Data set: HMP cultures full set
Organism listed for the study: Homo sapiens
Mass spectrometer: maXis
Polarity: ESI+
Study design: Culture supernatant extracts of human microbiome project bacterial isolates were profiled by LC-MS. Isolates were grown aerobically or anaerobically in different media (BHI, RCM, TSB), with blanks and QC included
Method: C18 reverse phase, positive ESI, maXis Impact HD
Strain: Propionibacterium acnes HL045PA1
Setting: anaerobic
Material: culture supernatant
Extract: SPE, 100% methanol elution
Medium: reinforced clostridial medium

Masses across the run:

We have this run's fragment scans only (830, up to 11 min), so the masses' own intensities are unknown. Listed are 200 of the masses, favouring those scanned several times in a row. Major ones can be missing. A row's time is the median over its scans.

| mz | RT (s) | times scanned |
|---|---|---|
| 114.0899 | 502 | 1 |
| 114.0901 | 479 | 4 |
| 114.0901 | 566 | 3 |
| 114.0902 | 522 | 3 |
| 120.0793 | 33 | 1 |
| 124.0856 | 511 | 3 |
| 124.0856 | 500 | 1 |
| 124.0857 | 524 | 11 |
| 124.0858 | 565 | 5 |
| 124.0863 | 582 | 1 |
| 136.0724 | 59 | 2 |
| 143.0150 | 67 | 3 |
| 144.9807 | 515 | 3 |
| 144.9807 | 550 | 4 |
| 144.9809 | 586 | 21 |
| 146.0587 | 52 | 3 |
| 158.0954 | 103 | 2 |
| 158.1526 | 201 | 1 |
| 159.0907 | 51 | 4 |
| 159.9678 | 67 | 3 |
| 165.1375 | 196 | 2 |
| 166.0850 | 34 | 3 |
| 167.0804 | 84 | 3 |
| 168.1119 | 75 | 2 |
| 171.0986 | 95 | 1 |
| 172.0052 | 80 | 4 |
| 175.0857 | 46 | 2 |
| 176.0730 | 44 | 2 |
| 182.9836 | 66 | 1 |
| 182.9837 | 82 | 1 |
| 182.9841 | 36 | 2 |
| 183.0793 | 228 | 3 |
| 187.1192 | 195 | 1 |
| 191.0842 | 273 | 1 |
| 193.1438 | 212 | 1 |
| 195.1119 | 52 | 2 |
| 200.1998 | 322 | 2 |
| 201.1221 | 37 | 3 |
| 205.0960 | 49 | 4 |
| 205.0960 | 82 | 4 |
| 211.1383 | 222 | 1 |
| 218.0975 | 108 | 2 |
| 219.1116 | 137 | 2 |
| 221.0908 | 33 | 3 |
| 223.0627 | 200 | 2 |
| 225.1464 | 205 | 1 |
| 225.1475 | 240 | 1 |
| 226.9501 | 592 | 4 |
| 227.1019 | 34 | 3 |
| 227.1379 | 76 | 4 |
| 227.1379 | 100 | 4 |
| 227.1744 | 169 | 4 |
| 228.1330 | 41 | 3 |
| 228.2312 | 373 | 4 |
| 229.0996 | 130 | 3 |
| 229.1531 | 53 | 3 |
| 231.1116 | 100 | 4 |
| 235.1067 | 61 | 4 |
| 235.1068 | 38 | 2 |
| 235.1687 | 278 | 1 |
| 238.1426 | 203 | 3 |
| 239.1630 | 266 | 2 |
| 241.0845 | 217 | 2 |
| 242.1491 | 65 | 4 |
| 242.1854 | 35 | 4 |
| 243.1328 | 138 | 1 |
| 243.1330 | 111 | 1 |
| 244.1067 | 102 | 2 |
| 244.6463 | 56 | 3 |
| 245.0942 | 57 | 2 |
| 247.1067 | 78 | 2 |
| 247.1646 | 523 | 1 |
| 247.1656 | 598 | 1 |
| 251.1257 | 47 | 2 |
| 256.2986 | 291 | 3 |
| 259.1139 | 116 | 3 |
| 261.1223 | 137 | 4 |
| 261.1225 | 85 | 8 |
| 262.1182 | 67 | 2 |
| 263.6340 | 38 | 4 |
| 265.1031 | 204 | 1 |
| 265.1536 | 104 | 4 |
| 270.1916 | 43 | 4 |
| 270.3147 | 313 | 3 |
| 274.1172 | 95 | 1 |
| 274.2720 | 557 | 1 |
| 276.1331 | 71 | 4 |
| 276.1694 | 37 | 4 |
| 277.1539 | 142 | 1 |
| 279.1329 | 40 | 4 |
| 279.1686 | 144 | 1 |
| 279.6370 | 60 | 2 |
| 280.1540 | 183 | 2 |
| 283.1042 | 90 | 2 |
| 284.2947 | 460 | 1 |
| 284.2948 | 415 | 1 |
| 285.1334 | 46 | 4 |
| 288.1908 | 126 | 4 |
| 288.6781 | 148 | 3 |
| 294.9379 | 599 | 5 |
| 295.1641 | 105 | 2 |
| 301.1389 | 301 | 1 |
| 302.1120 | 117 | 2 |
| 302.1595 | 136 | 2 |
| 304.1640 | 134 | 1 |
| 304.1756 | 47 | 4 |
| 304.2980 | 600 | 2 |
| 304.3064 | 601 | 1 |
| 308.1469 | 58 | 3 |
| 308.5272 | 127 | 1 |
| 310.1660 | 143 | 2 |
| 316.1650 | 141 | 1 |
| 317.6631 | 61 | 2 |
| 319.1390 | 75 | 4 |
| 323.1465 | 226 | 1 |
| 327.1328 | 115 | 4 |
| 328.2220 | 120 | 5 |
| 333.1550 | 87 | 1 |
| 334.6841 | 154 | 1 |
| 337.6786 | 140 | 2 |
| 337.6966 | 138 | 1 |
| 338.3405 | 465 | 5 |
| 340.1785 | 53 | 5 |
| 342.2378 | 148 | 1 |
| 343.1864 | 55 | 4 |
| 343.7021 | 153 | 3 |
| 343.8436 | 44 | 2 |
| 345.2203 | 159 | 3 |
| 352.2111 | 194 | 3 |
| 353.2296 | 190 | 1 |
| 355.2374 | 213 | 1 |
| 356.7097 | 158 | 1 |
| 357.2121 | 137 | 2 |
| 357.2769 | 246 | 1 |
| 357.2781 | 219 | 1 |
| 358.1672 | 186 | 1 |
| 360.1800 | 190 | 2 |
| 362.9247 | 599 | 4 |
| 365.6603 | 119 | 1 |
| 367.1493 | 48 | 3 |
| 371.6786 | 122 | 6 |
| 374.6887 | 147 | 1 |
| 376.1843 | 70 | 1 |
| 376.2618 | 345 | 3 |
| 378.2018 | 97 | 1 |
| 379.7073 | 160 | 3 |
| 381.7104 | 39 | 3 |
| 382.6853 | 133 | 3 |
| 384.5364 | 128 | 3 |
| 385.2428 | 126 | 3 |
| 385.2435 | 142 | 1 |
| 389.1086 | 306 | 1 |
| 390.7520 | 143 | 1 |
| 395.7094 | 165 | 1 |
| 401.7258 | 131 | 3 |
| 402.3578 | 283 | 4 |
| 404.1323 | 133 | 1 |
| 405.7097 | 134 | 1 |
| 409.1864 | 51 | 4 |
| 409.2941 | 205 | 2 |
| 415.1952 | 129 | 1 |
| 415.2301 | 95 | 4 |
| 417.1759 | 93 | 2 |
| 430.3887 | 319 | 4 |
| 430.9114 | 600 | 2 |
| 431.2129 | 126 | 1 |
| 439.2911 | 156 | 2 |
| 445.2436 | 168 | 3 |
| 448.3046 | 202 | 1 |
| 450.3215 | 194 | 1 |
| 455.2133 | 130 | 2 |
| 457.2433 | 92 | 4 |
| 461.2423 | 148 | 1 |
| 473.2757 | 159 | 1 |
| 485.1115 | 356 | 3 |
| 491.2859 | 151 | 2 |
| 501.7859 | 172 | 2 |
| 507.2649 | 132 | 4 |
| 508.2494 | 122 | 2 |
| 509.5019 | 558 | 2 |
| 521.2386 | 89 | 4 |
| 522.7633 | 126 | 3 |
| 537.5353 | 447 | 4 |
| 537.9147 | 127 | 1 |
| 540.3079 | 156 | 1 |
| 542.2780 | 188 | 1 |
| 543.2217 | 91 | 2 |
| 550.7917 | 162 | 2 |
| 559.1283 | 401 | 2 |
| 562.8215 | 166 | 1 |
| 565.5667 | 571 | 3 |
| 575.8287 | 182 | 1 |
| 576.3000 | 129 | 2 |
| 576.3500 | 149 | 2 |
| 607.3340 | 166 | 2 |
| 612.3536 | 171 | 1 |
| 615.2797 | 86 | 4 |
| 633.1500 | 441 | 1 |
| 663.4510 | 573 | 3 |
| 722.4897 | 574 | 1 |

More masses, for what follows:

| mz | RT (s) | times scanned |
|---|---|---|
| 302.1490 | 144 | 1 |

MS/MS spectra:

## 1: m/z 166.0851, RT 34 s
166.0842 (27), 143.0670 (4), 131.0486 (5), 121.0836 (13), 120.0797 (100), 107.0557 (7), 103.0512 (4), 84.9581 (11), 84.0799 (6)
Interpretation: [M+H]+ of C9H11NO2, probably Phenylalanine, NC(Cc1ccccc1)C(=O)O. This scan alone may not settle the call.
Candidates for C9H11NO2 [M+H]+, with the chance of each:
- Phenylalanine, NC(Cc1ccccc1)C(=O)O 77%
- none of these 23%
Fragment ions:
- 84.0799 C5H10N+ loss of C4H2O2
- 120.0797 C8H10N+ phenylalanine immonium
- 131.0486 C9H7O+ loss of H2O + NH3
- 166.0842 C9H12NO2+ (precursor)

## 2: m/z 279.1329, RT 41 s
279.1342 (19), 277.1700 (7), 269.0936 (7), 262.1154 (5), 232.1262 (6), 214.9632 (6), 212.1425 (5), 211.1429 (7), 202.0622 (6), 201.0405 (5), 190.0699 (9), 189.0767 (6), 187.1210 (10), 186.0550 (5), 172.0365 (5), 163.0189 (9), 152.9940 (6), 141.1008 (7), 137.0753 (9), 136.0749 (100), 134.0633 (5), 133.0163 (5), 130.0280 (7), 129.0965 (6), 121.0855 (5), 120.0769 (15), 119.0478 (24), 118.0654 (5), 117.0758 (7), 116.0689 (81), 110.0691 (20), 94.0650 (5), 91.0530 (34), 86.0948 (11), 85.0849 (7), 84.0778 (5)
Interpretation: [M+H]+ of C14H18N2O4; probably tyrosyl-proline, NC(Cc1ccc(O)cc1)C(=O)N1CCCC1C(=O)O or a near isomer. This scan alone may not settle the call.
Candidates for C14H18N2O4 [M+H]+, with the chance of each:
- tyrosyl-proline, NC(Cc1ccc(O)cc1)C(=O)N1CCCC1C(=O)O 45%
- none of these 55%
Fragment ions:
- 91.0530 C7H7+
- 94.0650 C6H8N+
- 118.0654 C8H8N+
- 119.0478 C8H7O+
- 121.0855 C5H13O3+
- 136.0749 C8H10NO+
- 141.1008 C7H13N2O+
- 186.0550 C11H8NO2+
- 187.1210 C12H15N2+ loss of C2H4O4
- 279.1342 C14H19N2O4+ (precursor)

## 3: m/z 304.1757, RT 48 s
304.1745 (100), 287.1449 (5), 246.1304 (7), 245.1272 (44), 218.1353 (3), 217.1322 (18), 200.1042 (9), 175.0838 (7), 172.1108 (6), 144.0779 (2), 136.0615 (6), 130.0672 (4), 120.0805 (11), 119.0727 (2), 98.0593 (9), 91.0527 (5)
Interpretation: [M+H]+ of C15H21N5O2; probably N=C(N)NCCCC1NC(=O)C(Cc2ccccc2)NC1=O or a near isomer.
Fragment ions:
- 98.0593 C5H8NO+
- 120.0805 C8H10N+
- 136.0615 C5H6N5+
- 172.1108 C12H14N+
- 175.0838 C8H9N5+•
- 200.1042 C11H12N4+•
- 217.1322 C13H17N2O+ loss of C2H5N3O
- 245.1272 C14H17N2O2+ loss of CH5N3
- 304.1745 C15H22N5O2+ (precursor)

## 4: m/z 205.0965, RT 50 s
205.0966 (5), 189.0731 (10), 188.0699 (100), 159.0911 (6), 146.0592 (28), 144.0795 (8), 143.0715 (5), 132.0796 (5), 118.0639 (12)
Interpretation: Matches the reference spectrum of Tryptophan. Formula C11H12N2O2, ion [M+H]+, structure NC(Cc1c[nH]c2ccccc12)C(=O)O. Could also be O=C(O)CNCc1c[nH]c2ccccc12.
Fragment ions:
- 118.0639 C8H8N+ loss of C3H5NO2
- 132.0796 C9H10N+ loss of C2H3NO2
- 144.0795 C10H10N+ loss of CH3NO2
- 146.0592 C9H8NO+ loss of C2H5NO
- 159.0911 C10H11N2+ loss of CH2O2
- 188.0699 C11H10NO2+ loss of NH3
- 205.0966 C11H13N2O2+ (precursor)

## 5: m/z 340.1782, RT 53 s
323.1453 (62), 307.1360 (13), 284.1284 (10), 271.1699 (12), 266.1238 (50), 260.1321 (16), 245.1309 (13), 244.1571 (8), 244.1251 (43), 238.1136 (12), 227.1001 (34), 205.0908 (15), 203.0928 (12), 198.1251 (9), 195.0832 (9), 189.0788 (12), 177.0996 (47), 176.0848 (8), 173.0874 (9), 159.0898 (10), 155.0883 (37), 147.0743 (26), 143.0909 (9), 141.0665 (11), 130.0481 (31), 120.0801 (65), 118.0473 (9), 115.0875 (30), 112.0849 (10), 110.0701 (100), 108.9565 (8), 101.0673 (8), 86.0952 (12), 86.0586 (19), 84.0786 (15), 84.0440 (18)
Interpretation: Tentatively Alogliptin, Cn1c(=O)cc(N2CCCC(N)C2)n(Cc2ccccc2C#N)c1=O (C18H21N5O2, [M+H]+).

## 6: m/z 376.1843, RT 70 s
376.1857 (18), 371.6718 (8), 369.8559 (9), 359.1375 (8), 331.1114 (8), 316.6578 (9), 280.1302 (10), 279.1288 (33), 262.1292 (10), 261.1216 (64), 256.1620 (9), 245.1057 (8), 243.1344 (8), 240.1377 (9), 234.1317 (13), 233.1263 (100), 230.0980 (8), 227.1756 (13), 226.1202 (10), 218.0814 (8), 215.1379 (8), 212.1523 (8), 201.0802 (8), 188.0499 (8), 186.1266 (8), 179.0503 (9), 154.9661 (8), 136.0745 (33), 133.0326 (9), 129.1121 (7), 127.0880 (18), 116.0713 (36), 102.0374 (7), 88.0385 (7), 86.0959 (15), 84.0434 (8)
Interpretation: Tentatively Pro-Tyr-Pro, O=C(NC(Cc1ccc(O)cc1)C(=O)N1CCCC1C(=O)O)C1CCCN1 or a related isomer (C19H25N3O5, [M+H]+). This scan alone may not settle the call.
Fragment ions:
- 84.0434 C4H6NO+
- 86.0959 C5H12N+
- 88.0385 C3H6NO2+
- 116.0713 C5H10NO2+
- 136.0745 C8H10NO+
- 186.1266 C13H16N+
- 215.1379 C10H19N2O3+
- 218.0814 C12H12NO3+
- 226.1202 C15H16NO+
- 233.1263 C13H17N2O2+
- 240.1377 C16H18NO+
- 243.1344 C11H19N2O4+
- 245.1057 C17H13N2+
- 261.1216 C14H17N2O3+
- 262.1292 C14H18N2O3+•
- 376.1857 C19H26N3O5+ (precursor)

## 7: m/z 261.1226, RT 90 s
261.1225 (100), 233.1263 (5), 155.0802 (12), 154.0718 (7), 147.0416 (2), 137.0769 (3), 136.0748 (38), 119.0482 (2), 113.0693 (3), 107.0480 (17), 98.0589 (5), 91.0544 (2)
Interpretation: [M+H]+ of C14H16N2O3. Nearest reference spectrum cyclo(tyrosyl-prolyl), O=C1C(Cc2ccc(O)cc2)N=C(O)C2CCCN12; the fit is partial, so an isomer is as likely.
Fragment ions:
- 91.0544 C7H7+
- 98.0589 C5H8NO+
- 107.0480 C7H7O+
- 119.0482 C8H7O+
- 136.0748 C8H10NO+
- 155.0802 C7H11N2O2+
- 233.1263 C13H17N2O2+ loss of CO
- 261.1225 C14H17N2O3+ (precursor)

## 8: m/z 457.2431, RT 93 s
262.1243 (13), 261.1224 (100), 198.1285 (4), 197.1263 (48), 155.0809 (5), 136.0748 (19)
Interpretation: Tentatively Mabetailiamide, CC(C)C1NC(=O)C2CCCN2C(=O)C(Cc2ccc(O)cc2)NC(=O)C2CCCN2C1=O or a related isomer (C24H32N4O5, [M+H]+). Likely class: Carboxylic acids and derivatives.
Fragment ions:
- 136.0748 C8H10NO+
- 155.0809 C7H11N2O2+
- 261.1224 C14H17N2O3+

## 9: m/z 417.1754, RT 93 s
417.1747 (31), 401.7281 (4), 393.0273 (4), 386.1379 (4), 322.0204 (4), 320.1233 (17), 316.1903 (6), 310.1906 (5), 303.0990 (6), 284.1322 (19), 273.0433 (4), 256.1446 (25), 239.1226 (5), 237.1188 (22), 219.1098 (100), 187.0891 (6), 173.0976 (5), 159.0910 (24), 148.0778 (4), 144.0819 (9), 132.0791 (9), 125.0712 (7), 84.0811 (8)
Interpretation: [M+H]+ of C20H24N4O6; probably O=C(O)CC(NC(=O)C(Cc1c[nH]c2ccccc12)NC(=O)C1CCCN1)C(=O)O or a near isomer. This scan alone may not settle the call.
Fragment ions:
- 84.0811 C5H10N+
- 125.0712 C6H9N2O+
- 159.0910 C10H11N2+
- 237.1188 C7H17N4O5+
- 256.1446 C15H18N3O+
- 310.1906 C19H24N3O+
- 320.1233 C15H18N3O5+ loss of C5H7NO
- 417.1747 C20H25N4O6+ (precursor)

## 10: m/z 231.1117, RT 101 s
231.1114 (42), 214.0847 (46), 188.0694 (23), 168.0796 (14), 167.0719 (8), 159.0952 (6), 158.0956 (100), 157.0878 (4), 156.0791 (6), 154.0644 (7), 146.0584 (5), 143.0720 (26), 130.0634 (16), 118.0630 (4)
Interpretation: Tetrahydroharman-3-carboxylic acid, C13H14N2O2, [M+H]+, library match (level 2). SMILES CC1NC(C(=O)O)Cc2c1[nH]c1ccccc21 Isomers are not excluded.
Fragment ions:
- 143.0720 C10H9N+•
- 146.0584 C9H8NO+ loss of C4H7NO
- 154.0644 C11H8N+ loss of C2H7NO2
- 156.0791 C11H10N+ loss of C2H5NO2
- 158.0956 C11H12N+ loss of C2H3NO2
- 168.0796 C12H10N+ loss of CH5NO2
- 188.0694 C11H10NO2+ loss of C2H5N
- 214.0847 C13H12NO2+ loss of NH3
- 231.1114 C13H15N2O2+ (precursor)

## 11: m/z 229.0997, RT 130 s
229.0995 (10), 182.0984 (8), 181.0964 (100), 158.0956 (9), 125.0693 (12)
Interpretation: Tentatively cyclo(methionylpropyl), CSCCC1NC(=O)C2CCCN2C1=O or a related isomer (C10H16N2O2S, [M+H]+). Likely class: Carboxylic acids and derivatives.
Fragment ions:
- 125.0693 C6H9N2O+
- 181.0964 C9H13N2O2+ loss of CH4S
- 229.0995 C10H17N2O2S+ (precursor)

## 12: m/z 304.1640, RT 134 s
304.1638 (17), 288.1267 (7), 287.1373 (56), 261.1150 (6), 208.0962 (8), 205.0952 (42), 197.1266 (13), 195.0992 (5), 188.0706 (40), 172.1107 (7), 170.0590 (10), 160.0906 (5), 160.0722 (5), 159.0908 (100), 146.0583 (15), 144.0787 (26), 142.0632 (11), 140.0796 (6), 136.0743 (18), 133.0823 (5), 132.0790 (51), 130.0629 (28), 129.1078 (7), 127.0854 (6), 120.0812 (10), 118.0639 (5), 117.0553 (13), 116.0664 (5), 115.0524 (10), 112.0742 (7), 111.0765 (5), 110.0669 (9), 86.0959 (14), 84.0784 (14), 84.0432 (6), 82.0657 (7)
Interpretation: Tentatively tryptophylvaline, CC(C)C(NC(=O)C(N)Cc1c[nH]c2ccccc12)C(=O)O or a related isomer (C16H21N3O3, [M+H]+). Likely class: Carboxylic acids and derivatives.
Fragment ions:
- 82.0657 C5H8N+
- 84.0432 C4H6NO+
- 86.0959 C5H12N+
- 112.0742 C6H10NO+
- 117.0553 C5H9O3+
- 118.0639 C8H8N+
- 120.0812 C8H10N+
- 127.0854 C6H11N2O+
- 136.0743 C8H10NO+
- 159.0908 C10H11N2+
- 160.0722 C5H10N3O3+
- 170.0590 C11H8NO+
- 172.1107 C12H14N+
- 188.0706 C11H10NO2+
- 197.1266 C10H17N2O2+
- 205.0952 C11H13N2O2+ loss of C5H9NO
- 208.0962 C11H14NO3+ loss of C5H8N2
- 287.1373 C16H19N2O3+ loss of NH3
- 304.1638 C16H22N3O3+ (precursor)

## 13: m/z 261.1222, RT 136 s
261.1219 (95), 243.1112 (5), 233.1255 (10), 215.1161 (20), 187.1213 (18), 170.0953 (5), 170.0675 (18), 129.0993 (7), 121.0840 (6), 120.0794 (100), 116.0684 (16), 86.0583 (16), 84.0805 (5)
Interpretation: [M+H]+ of C14H16N2O3; probably cyclo(-L-Phe-D-6-Hyp), O=C1C(Cc2ccccc2)N=C(O)C2(O)CCCN12 or a near isomer.
Fragment ions:
- 84.0805 C5H10N+
- 120.0794 C8H10N+
- 170.0675 C7H10N2O3+•
- 170.0953 C12H12N+ loss of C2H5NO3
- 187.1213 C12H15N2+ loss of C2H2O3
- 215.1161 C13H15N2O+ loss of CH2O2
- 243.1112 C14H15N2O2+ loss of H2O
- 261.1219 C14H17N2O3+ (precursor)

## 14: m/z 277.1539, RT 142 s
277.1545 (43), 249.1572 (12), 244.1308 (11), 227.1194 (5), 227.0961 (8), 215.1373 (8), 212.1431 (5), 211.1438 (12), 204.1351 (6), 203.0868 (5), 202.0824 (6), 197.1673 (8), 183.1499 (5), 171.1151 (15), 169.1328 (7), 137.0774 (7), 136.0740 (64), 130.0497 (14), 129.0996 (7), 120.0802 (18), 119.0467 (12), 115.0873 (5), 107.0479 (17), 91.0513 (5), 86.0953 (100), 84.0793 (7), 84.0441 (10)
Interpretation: Tentatively Cyclo(Tyr-Leu), CC(C)CC1NC(=O)C(Cc2ccc(O)cc2)NC1=O or a related isomer (C15H20N2O3, [M+H]+).
Candidates for C15H20N2O3 [M+H]+, with the chance of each:
- Cyclo(Tyr-Leu), CC(C)CC1NC(=O)C(Cc2ccc(O)cc2)NC1=O 42%
- CCC(C)C1NC(=O)C(Cc2ccc(O)cc2)NC1=O 11%
- none of these 47%
Fragment ions:
- 84.0441 C4H6NO+
- 84.0793 C5H10N+
- 86.0953 C5H12N+
- 107.0479 C7H7O+
- 115.0873 C5H11N2O+
- 120.0802 C8H10N+
- 130.0497 C5H8NO3+
- 169.1328 C9H17N2O+
- 171.1151 C13H15+
- 211.1438 C11H19N2O2+ loss of C4H2O
- 249.1572 C14H21N2O2+ loss of CO
- 277.1545 C15H21N2O3+ (precursor)

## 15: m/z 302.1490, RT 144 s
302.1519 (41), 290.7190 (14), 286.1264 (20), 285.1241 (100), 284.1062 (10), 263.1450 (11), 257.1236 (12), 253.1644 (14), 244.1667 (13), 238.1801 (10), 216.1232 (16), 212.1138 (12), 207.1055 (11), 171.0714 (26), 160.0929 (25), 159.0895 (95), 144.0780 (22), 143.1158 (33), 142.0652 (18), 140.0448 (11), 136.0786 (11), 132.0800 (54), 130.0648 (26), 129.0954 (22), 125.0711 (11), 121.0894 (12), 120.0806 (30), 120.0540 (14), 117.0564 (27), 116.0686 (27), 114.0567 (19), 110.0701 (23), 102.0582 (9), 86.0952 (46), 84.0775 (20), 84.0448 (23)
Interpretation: [M+H]+ of C16H19N3O3; probably trp-pro, NC(Cc1c[nH]c2ccccc12)C(=O)N1CCCC1C(=O)O or a near isomer. This scan alone may not settle the call.
Fragment ions:
- 84.0448 C4H6NO+
- 86.0952 C5H12N+
- 110.0701 C5H8N3+
- 117.0564 C8H7N+•
- 120.0540 C6H6N3+
- 120.0806 C8H10N+
- 121.0894 C8H11N+•
- 125.0711 C6H9N2O+
- 130.0648 C9H8N+
- 132.0800 C9H10N+
- 140.0448 C5H6N3O2+
- 142.0652 C10H8N+
- 212.1138 C10H16N2O3+•
- 285.1241 C16H17N2O3+ loss of NH3
- 302.1519 C16H20N3O3+ (precursor)

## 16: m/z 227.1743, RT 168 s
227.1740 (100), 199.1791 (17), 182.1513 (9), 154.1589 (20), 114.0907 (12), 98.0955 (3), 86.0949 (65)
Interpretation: Tentatively Cyclo(L-leucyl-leucyl), CC(C)CC1NC(=O)C(CC(C)C)NC1=O or a related isomer (C12H22N2O2, [M+H]+).
Fragment ions:
- 86.0949 C5H12N+
- 98.0955 C6H12N+
- 114.0907 C6H12NO+
- 154.1589 C10H20N+ loss of C2H3NO2
- 199.1791 C11H23N2O+ loss of CO
- 227.1740 C12H23N2O2+ (precursor)

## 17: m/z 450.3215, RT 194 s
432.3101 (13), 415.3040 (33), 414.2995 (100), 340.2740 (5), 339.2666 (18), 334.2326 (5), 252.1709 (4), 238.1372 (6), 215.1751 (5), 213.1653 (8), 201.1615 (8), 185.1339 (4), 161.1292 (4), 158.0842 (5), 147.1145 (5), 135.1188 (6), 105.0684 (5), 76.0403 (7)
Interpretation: Tentative: Glycoursodeoxycholic acid (C26H43NO5, [M+H]+), C(CC(C)C1CCC2C3C(O)CC4CC(O)CCC4(C)C3CCC12C)C(=O)NCC(=O)O, or a close isomer. The spectrum does not separate it from Glycohyodeoxycholic acid (CC(CCC(=O)NCC(=O)O)C1CCC2C3CC(O)C4CC(O)CCC4(C)C3CCC12C).
Fragment ions:
- 339.2666 C24H35O+
- 414.2995 C26H40NO3+ loss of 2 H2O
- 432.3101 C26H42NO4+ loss of H2O

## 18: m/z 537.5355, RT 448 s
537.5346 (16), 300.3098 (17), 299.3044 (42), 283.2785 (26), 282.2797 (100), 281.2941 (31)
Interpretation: Tentatively N-[2-(hexadecanoylamino)ethyl]hexadecanamide, CCCCCCCCCCCCCCCC(=O)NCCNC(=O)CCCCCCCCCCCCCCC or a related isomer (C34H68N2O2, [M+H]+).
Fragment ions:
- 281.2941 C18H37N2+
- 282.2797 C18H36NO+
- 299.3044 C18H39N2O+
- 537.5346 C34H69N2O2+ (precursor)

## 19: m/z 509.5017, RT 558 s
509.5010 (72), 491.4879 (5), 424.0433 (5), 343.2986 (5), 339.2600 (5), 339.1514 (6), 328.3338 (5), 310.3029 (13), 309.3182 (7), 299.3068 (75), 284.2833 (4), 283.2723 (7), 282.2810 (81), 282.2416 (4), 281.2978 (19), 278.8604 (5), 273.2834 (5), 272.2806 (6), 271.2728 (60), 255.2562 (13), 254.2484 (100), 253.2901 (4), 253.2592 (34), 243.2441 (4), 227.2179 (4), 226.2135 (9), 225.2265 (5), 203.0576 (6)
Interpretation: [M+H]+ of C32H64N2O2; probably N-[2-(tetradecanoylamino)ethyl]hexadecanamide, CCCCCCCCCCCCCCCC(=O)NCCNC(=O)CCCCCCCCCCCCC or a near isomer. This scan alone may not settle the call.
Fragment ions:
- 243.2441 C14H31N2O+
- 253.2901 C18H37+
- 254.2484 C16H32NO+
- 271.2728 C16H35N2O+
- 282.2416 C17H32NO2+
- 283.2723 C17H35N2O+
- 299.3068 C18H39N2O+
- 509.5010 C32H65N2O2+ (precursor)

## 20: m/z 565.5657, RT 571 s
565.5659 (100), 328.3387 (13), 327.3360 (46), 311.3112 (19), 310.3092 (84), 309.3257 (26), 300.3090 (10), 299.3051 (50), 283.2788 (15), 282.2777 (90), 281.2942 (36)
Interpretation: [M+H]+ of C36H72N2O2; probably N-[2-(hexadecanoylamino)ethyl]octadecanamide, CCCCCCCCCCCCCCCCCC(=O)NCCNC(=O)CCCCCCCCCCCCCCC or a near isomer.
Fragment ions:
- 281.2942 C18H37N2+
- 282.2777 C18H36NO+
- 299.3051 C18H39N2O+
- 309.3257 C20H41N2+
- 310.3092 C20H40NO+
- 327.3360 C20H43N2O+
- 565.5659 C36H73N2O2+ (precursor)

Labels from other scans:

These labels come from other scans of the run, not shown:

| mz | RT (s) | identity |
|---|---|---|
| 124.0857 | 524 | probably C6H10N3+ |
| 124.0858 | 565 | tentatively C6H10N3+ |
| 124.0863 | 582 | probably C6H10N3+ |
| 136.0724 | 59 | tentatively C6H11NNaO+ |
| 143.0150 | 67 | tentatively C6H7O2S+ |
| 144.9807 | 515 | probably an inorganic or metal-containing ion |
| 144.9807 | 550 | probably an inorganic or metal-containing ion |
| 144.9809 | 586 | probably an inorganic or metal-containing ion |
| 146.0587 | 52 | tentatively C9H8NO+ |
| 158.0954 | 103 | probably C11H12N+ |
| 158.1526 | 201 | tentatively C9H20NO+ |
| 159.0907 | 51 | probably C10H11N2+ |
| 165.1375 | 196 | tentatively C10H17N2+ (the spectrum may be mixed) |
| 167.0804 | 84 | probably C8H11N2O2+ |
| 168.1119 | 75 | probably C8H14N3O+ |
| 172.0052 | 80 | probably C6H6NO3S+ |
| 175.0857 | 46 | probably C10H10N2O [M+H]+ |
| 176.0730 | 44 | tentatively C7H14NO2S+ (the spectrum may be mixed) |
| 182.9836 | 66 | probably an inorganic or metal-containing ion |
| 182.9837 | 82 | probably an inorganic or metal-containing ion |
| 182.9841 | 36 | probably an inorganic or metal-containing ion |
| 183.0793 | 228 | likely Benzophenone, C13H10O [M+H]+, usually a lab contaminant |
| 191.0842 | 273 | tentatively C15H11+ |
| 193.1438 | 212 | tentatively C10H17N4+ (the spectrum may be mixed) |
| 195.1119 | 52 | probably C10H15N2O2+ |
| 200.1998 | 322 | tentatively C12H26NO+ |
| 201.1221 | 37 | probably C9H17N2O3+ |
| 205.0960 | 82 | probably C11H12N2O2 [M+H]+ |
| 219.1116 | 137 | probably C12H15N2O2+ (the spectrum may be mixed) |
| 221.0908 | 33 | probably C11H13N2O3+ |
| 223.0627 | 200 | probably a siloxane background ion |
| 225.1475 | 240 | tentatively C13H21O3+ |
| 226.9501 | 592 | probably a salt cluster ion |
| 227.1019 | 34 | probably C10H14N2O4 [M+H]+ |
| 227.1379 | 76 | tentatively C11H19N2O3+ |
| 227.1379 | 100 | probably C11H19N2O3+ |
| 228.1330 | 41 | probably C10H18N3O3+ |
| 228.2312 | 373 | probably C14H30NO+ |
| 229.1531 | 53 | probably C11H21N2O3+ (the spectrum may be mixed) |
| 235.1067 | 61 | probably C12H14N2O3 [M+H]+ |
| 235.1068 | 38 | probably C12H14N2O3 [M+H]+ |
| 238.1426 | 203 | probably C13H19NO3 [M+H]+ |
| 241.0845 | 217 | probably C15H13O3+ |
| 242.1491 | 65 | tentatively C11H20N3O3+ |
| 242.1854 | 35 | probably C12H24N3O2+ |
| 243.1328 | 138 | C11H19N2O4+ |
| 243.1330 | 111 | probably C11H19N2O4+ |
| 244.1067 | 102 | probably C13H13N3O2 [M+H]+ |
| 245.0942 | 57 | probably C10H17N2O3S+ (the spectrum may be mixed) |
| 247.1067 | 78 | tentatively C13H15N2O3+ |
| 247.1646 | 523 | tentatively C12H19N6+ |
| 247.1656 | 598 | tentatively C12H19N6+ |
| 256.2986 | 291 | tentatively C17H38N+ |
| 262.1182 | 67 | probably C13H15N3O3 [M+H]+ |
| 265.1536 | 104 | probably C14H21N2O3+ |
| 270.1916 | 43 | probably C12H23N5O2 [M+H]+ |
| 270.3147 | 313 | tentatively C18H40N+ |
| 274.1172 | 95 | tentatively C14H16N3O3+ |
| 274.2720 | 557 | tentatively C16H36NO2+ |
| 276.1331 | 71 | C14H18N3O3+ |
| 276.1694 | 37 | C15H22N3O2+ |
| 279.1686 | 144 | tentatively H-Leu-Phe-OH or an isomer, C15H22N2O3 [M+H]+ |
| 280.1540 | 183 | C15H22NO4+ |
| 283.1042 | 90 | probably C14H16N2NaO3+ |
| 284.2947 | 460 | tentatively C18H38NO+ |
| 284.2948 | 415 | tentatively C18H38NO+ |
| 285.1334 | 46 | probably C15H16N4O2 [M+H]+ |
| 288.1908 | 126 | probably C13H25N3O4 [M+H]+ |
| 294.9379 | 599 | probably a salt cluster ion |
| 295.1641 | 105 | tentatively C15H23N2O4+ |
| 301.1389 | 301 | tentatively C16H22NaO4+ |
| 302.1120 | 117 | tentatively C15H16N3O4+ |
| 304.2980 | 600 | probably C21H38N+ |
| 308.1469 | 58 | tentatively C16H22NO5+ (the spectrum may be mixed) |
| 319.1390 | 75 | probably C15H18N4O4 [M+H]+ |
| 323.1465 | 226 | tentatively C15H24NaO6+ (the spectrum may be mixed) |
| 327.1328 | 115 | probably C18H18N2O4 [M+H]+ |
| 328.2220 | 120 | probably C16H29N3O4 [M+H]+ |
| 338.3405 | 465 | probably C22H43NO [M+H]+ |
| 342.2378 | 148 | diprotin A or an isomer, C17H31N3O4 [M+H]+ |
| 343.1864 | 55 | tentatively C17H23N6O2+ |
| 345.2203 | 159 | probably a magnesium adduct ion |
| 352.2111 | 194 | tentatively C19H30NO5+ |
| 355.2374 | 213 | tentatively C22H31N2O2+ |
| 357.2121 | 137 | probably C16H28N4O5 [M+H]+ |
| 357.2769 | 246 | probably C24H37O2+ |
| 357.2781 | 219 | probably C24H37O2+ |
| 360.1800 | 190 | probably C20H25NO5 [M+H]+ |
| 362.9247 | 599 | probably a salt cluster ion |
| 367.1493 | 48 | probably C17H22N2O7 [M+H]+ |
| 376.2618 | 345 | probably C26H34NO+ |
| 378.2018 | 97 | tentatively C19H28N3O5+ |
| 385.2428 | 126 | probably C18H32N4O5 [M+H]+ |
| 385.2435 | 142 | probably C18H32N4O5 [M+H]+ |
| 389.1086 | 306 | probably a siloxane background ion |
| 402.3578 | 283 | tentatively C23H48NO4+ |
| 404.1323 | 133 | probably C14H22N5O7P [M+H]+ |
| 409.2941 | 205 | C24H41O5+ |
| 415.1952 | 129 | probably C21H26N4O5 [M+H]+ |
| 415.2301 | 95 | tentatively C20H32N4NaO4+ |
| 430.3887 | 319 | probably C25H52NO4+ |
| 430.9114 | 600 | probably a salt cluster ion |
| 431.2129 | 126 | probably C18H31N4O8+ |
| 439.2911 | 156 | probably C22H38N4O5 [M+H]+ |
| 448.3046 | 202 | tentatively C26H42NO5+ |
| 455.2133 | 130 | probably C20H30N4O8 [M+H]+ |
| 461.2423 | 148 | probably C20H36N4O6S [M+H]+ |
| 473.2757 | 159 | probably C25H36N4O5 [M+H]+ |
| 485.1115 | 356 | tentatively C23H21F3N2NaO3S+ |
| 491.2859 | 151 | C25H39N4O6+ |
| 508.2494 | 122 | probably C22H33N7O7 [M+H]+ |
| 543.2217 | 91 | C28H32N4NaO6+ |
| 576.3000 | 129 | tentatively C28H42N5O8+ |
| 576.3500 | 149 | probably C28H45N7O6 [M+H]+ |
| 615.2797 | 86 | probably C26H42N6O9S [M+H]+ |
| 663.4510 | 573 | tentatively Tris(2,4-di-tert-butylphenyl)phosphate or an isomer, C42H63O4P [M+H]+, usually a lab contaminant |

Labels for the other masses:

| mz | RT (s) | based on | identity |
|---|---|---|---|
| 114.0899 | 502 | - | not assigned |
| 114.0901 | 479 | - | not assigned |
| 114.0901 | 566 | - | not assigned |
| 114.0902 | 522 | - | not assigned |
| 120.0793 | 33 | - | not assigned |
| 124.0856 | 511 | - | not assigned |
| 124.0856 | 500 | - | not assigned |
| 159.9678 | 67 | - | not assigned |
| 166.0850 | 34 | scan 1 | likely Phenylalanine, C9H11NO2 [M+H]+ |
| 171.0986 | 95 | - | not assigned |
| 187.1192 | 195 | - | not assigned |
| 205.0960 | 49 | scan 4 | putatively Tryptophan or an isomer, C11H12N2O2 [M+H]+ |
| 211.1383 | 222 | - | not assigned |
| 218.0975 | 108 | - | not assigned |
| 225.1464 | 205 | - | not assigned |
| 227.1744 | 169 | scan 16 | tentatively Cyclo(L-leucyl-leucyl) or an isomer, C12H22N2O2 [M+H]+ |
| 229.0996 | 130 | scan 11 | tentatively cyclo(methionylpropyl) or an isomer, C10H16N2O2S [M+H]+ |
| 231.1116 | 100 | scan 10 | putatively Tetrahydroharman-3-carboxylic acid, C13H14N2O2 [M+H]+ |
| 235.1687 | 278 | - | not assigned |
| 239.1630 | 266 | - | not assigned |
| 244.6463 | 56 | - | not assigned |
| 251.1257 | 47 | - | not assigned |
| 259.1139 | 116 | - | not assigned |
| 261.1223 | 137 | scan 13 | likely cyclo(-L-Phe-D-6-Hyp) or an isomer, C14H16N2O3 [M+H]+ |
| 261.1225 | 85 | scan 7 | tentatively cyclo(tyrosyl-prolyl) or an isomer, C14H16N2O3 [M+H]+ |
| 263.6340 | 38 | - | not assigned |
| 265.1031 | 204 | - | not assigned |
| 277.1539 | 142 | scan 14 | tentatively Cyclo(Tyr-Leu) or an isomer, C15H20N2O3 [M+H]+ |
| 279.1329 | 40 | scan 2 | likely tyrosyl-proline or an isomer, C14H18N2O4 [M+H]+ |
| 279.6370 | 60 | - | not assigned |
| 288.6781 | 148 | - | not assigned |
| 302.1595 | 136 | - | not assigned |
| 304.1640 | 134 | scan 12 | tentatively tryptophylvaline or an isomer, C16H21N3O3 [M+H]+ |
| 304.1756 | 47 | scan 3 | likely N=C(N)NCCCC1NC(=O)C(Cc2ccccc2)NC1=O or an isomer, C15H21N5O2 [M+H]+ |
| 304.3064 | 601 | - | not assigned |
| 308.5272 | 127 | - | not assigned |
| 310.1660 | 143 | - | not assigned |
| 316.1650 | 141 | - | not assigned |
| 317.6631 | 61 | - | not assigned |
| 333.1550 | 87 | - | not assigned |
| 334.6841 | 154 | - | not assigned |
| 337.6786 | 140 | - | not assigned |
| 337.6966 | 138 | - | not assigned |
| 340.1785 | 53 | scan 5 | tentatively Alogliptin, C18H21N5O2 [M+H]+ |
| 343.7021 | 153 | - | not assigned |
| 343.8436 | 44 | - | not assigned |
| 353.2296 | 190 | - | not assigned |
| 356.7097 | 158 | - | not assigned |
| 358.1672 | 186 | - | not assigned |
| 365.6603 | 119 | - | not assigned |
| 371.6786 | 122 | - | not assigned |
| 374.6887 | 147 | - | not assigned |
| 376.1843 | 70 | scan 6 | tentatively Pro-Tyr-Pro or an isomer, C19H25N3O5 [M+H]+ |
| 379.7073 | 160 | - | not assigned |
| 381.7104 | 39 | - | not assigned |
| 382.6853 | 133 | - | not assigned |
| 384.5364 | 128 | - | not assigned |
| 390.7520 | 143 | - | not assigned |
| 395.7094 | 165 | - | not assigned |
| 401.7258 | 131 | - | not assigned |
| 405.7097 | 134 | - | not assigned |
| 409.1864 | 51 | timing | probably [2M+H]+ of the molecule that gives 205.0960 (putatively Tryptophan or an isomer) |
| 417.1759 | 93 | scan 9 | likely O=C(O)CC(NC(=O)C(Cc1c[nH]c2ccccc12)NC(=O)C1CCCN1)C(=O)O or an isomer, C20H24N4O6 [M+H]+ |
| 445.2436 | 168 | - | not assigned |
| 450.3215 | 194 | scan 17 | tentatively Glycoursodeoxycholic acid or an isomer, C26H43NO5 [M+H]+ |
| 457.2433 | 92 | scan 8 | tentatively Mabetailiamide or an isomer, C24H32N4O5 [M+H]+ |
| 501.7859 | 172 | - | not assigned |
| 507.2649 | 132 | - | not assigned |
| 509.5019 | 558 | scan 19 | likely N-[2-(tetradecanoylamino)ethyl]hexadecanamide or an isomer, C32H64N2O2 [M+H]+, usually a lab contaminant |
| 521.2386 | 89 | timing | probably [2M+H]+ of the molecule that gives 261.1225 (tentatively cyclo(tyrosyl-prolyl) or an isomer) |
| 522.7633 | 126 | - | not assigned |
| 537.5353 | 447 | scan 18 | tentatively N-[2-(hexadecanoylamino)ethyl]hexadecanamide or an isomer, C34H68N2O2 [M+H]+, usually a lab contaminant |
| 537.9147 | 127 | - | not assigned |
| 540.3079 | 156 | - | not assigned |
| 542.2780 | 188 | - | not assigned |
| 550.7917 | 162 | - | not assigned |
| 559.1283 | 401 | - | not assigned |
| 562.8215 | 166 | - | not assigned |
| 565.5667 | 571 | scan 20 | likely N-[2-(hexadecanoylamino)ethyl]octadecanamide or an isomer, C36H72N2O2 [M+H]+, usually a lab contaminant |
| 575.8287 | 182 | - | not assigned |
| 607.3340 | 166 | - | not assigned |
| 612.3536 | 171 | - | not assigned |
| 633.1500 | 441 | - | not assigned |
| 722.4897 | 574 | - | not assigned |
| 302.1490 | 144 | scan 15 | likely trp-pro or an isomer, C16H19N3O3 [M+H]+ |

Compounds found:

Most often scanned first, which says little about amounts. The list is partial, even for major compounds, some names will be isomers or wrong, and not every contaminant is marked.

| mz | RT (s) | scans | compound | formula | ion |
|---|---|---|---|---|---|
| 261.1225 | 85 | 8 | tentatively cyclo(tyrosyl-prolyl) or an isomer | C14H16N2O3 | [M+H]+ |
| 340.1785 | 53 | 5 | tentatively Alogliptin | C18H21N5O2 | [M+H]+ |
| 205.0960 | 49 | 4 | putatively Tryptophan or an isomer | C11H12N2O2 | [M+H]+ |
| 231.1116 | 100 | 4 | putatively Tetrahydroharman-3-carboxylic acid | C13H14N2O2 | [M+H]+ |
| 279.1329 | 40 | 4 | likely tyrosyl-proline or an isomer | C14H18N2O4 | [M+H]+ |
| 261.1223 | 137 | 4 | likely cyclo(-L-Phe-D-6-Hyp) or an isomer | C14H16N2O3 | [M+H]+ |
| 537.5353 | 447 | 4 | tentatively N-[2-(hexadecanoylamino)ethyl]hexadecanamide or an isomer, usually a lab contaminant | C34H68N2O2 | [M+H]+ |
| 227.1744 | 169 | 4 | tentatively Cyclo(L-leucyl-leucyl) or an isomer | C12H22N2O2 | [M+H]+ |
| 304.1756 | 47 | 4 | likely N=C(N)NCCCC1NC(=O)C(Cc2ccccc2)NC1=O or an isomer | C15H21N5O2 | [M+H]+ |
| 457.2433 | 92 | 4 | tentatively Mabetailiamide or an isomer | C24H32N4O5 | [M+H]+ |
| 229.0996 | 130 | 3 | tentatively cyclo(methionylpropyl) or an isomer | C10H16N2O2S | [M+H]+ |
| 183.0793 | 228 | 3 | likely Benzophenone, usually a lab contaminant | C13H10O | [M+H]+ |
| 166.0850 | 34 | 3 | likely Phenylalanine | C9H11NO2 | [M+H]+ |
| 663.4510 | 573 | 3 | tentatively Tris(2,4-di-tert-butylphenyl)phosphate or an isomer, usually a lab contaminant | C42H63O4P | [M+H]+ |
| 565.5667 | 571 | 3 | likely N-[2-(hexadecanoylamino)ethyl]octadecanamide or an isomer, usually a lab contaminant | C36H72N2O2 | [M+H]+ |
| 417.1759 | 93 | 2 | likely O=C(O)CC(NC(=O)C(Cc1c[nH]c2ccccc12)NC(=O)C1CCCN1)C(=O)O or an isomer | C20H24N4O6 | [M+H]+ |
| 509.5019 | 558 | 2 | likely N-[2-(tetradecanoylamino)ethyl]hexadecanamide or an isomer, usually a lab contaminant | C32H64N2O2 | [M+H]+ |
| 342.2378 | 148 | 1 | diprotin A or an isomer | C17H31N3O4 | [M+H]+ |
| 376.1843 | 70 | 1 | tentatively Pro-Tyr-Pro or an isomer | C19H25N3O5 | [M+H]+ |
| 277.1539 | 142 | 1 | tentatively Cyclo(Tyr-Leu) or an isomer | C15H20N2O3 | [M+H]+ |
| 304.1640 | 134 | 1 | tentatively tryptophylvaline or an isomer | C16H21N3O3 | [M+H]+ |
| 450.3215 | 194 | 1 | tentatively Glycoursodeoxycholic acid or an isomer | C26H43NO5 | [M+H]+ |
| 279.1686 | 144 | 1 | tentatively H-Leu-Phe-OH or an isomer | C15H22N2O3 | [M+H]+ |
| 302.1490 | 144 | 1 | likely trp-pro or an isomer | C16H19N3O3 | [M+H]+ |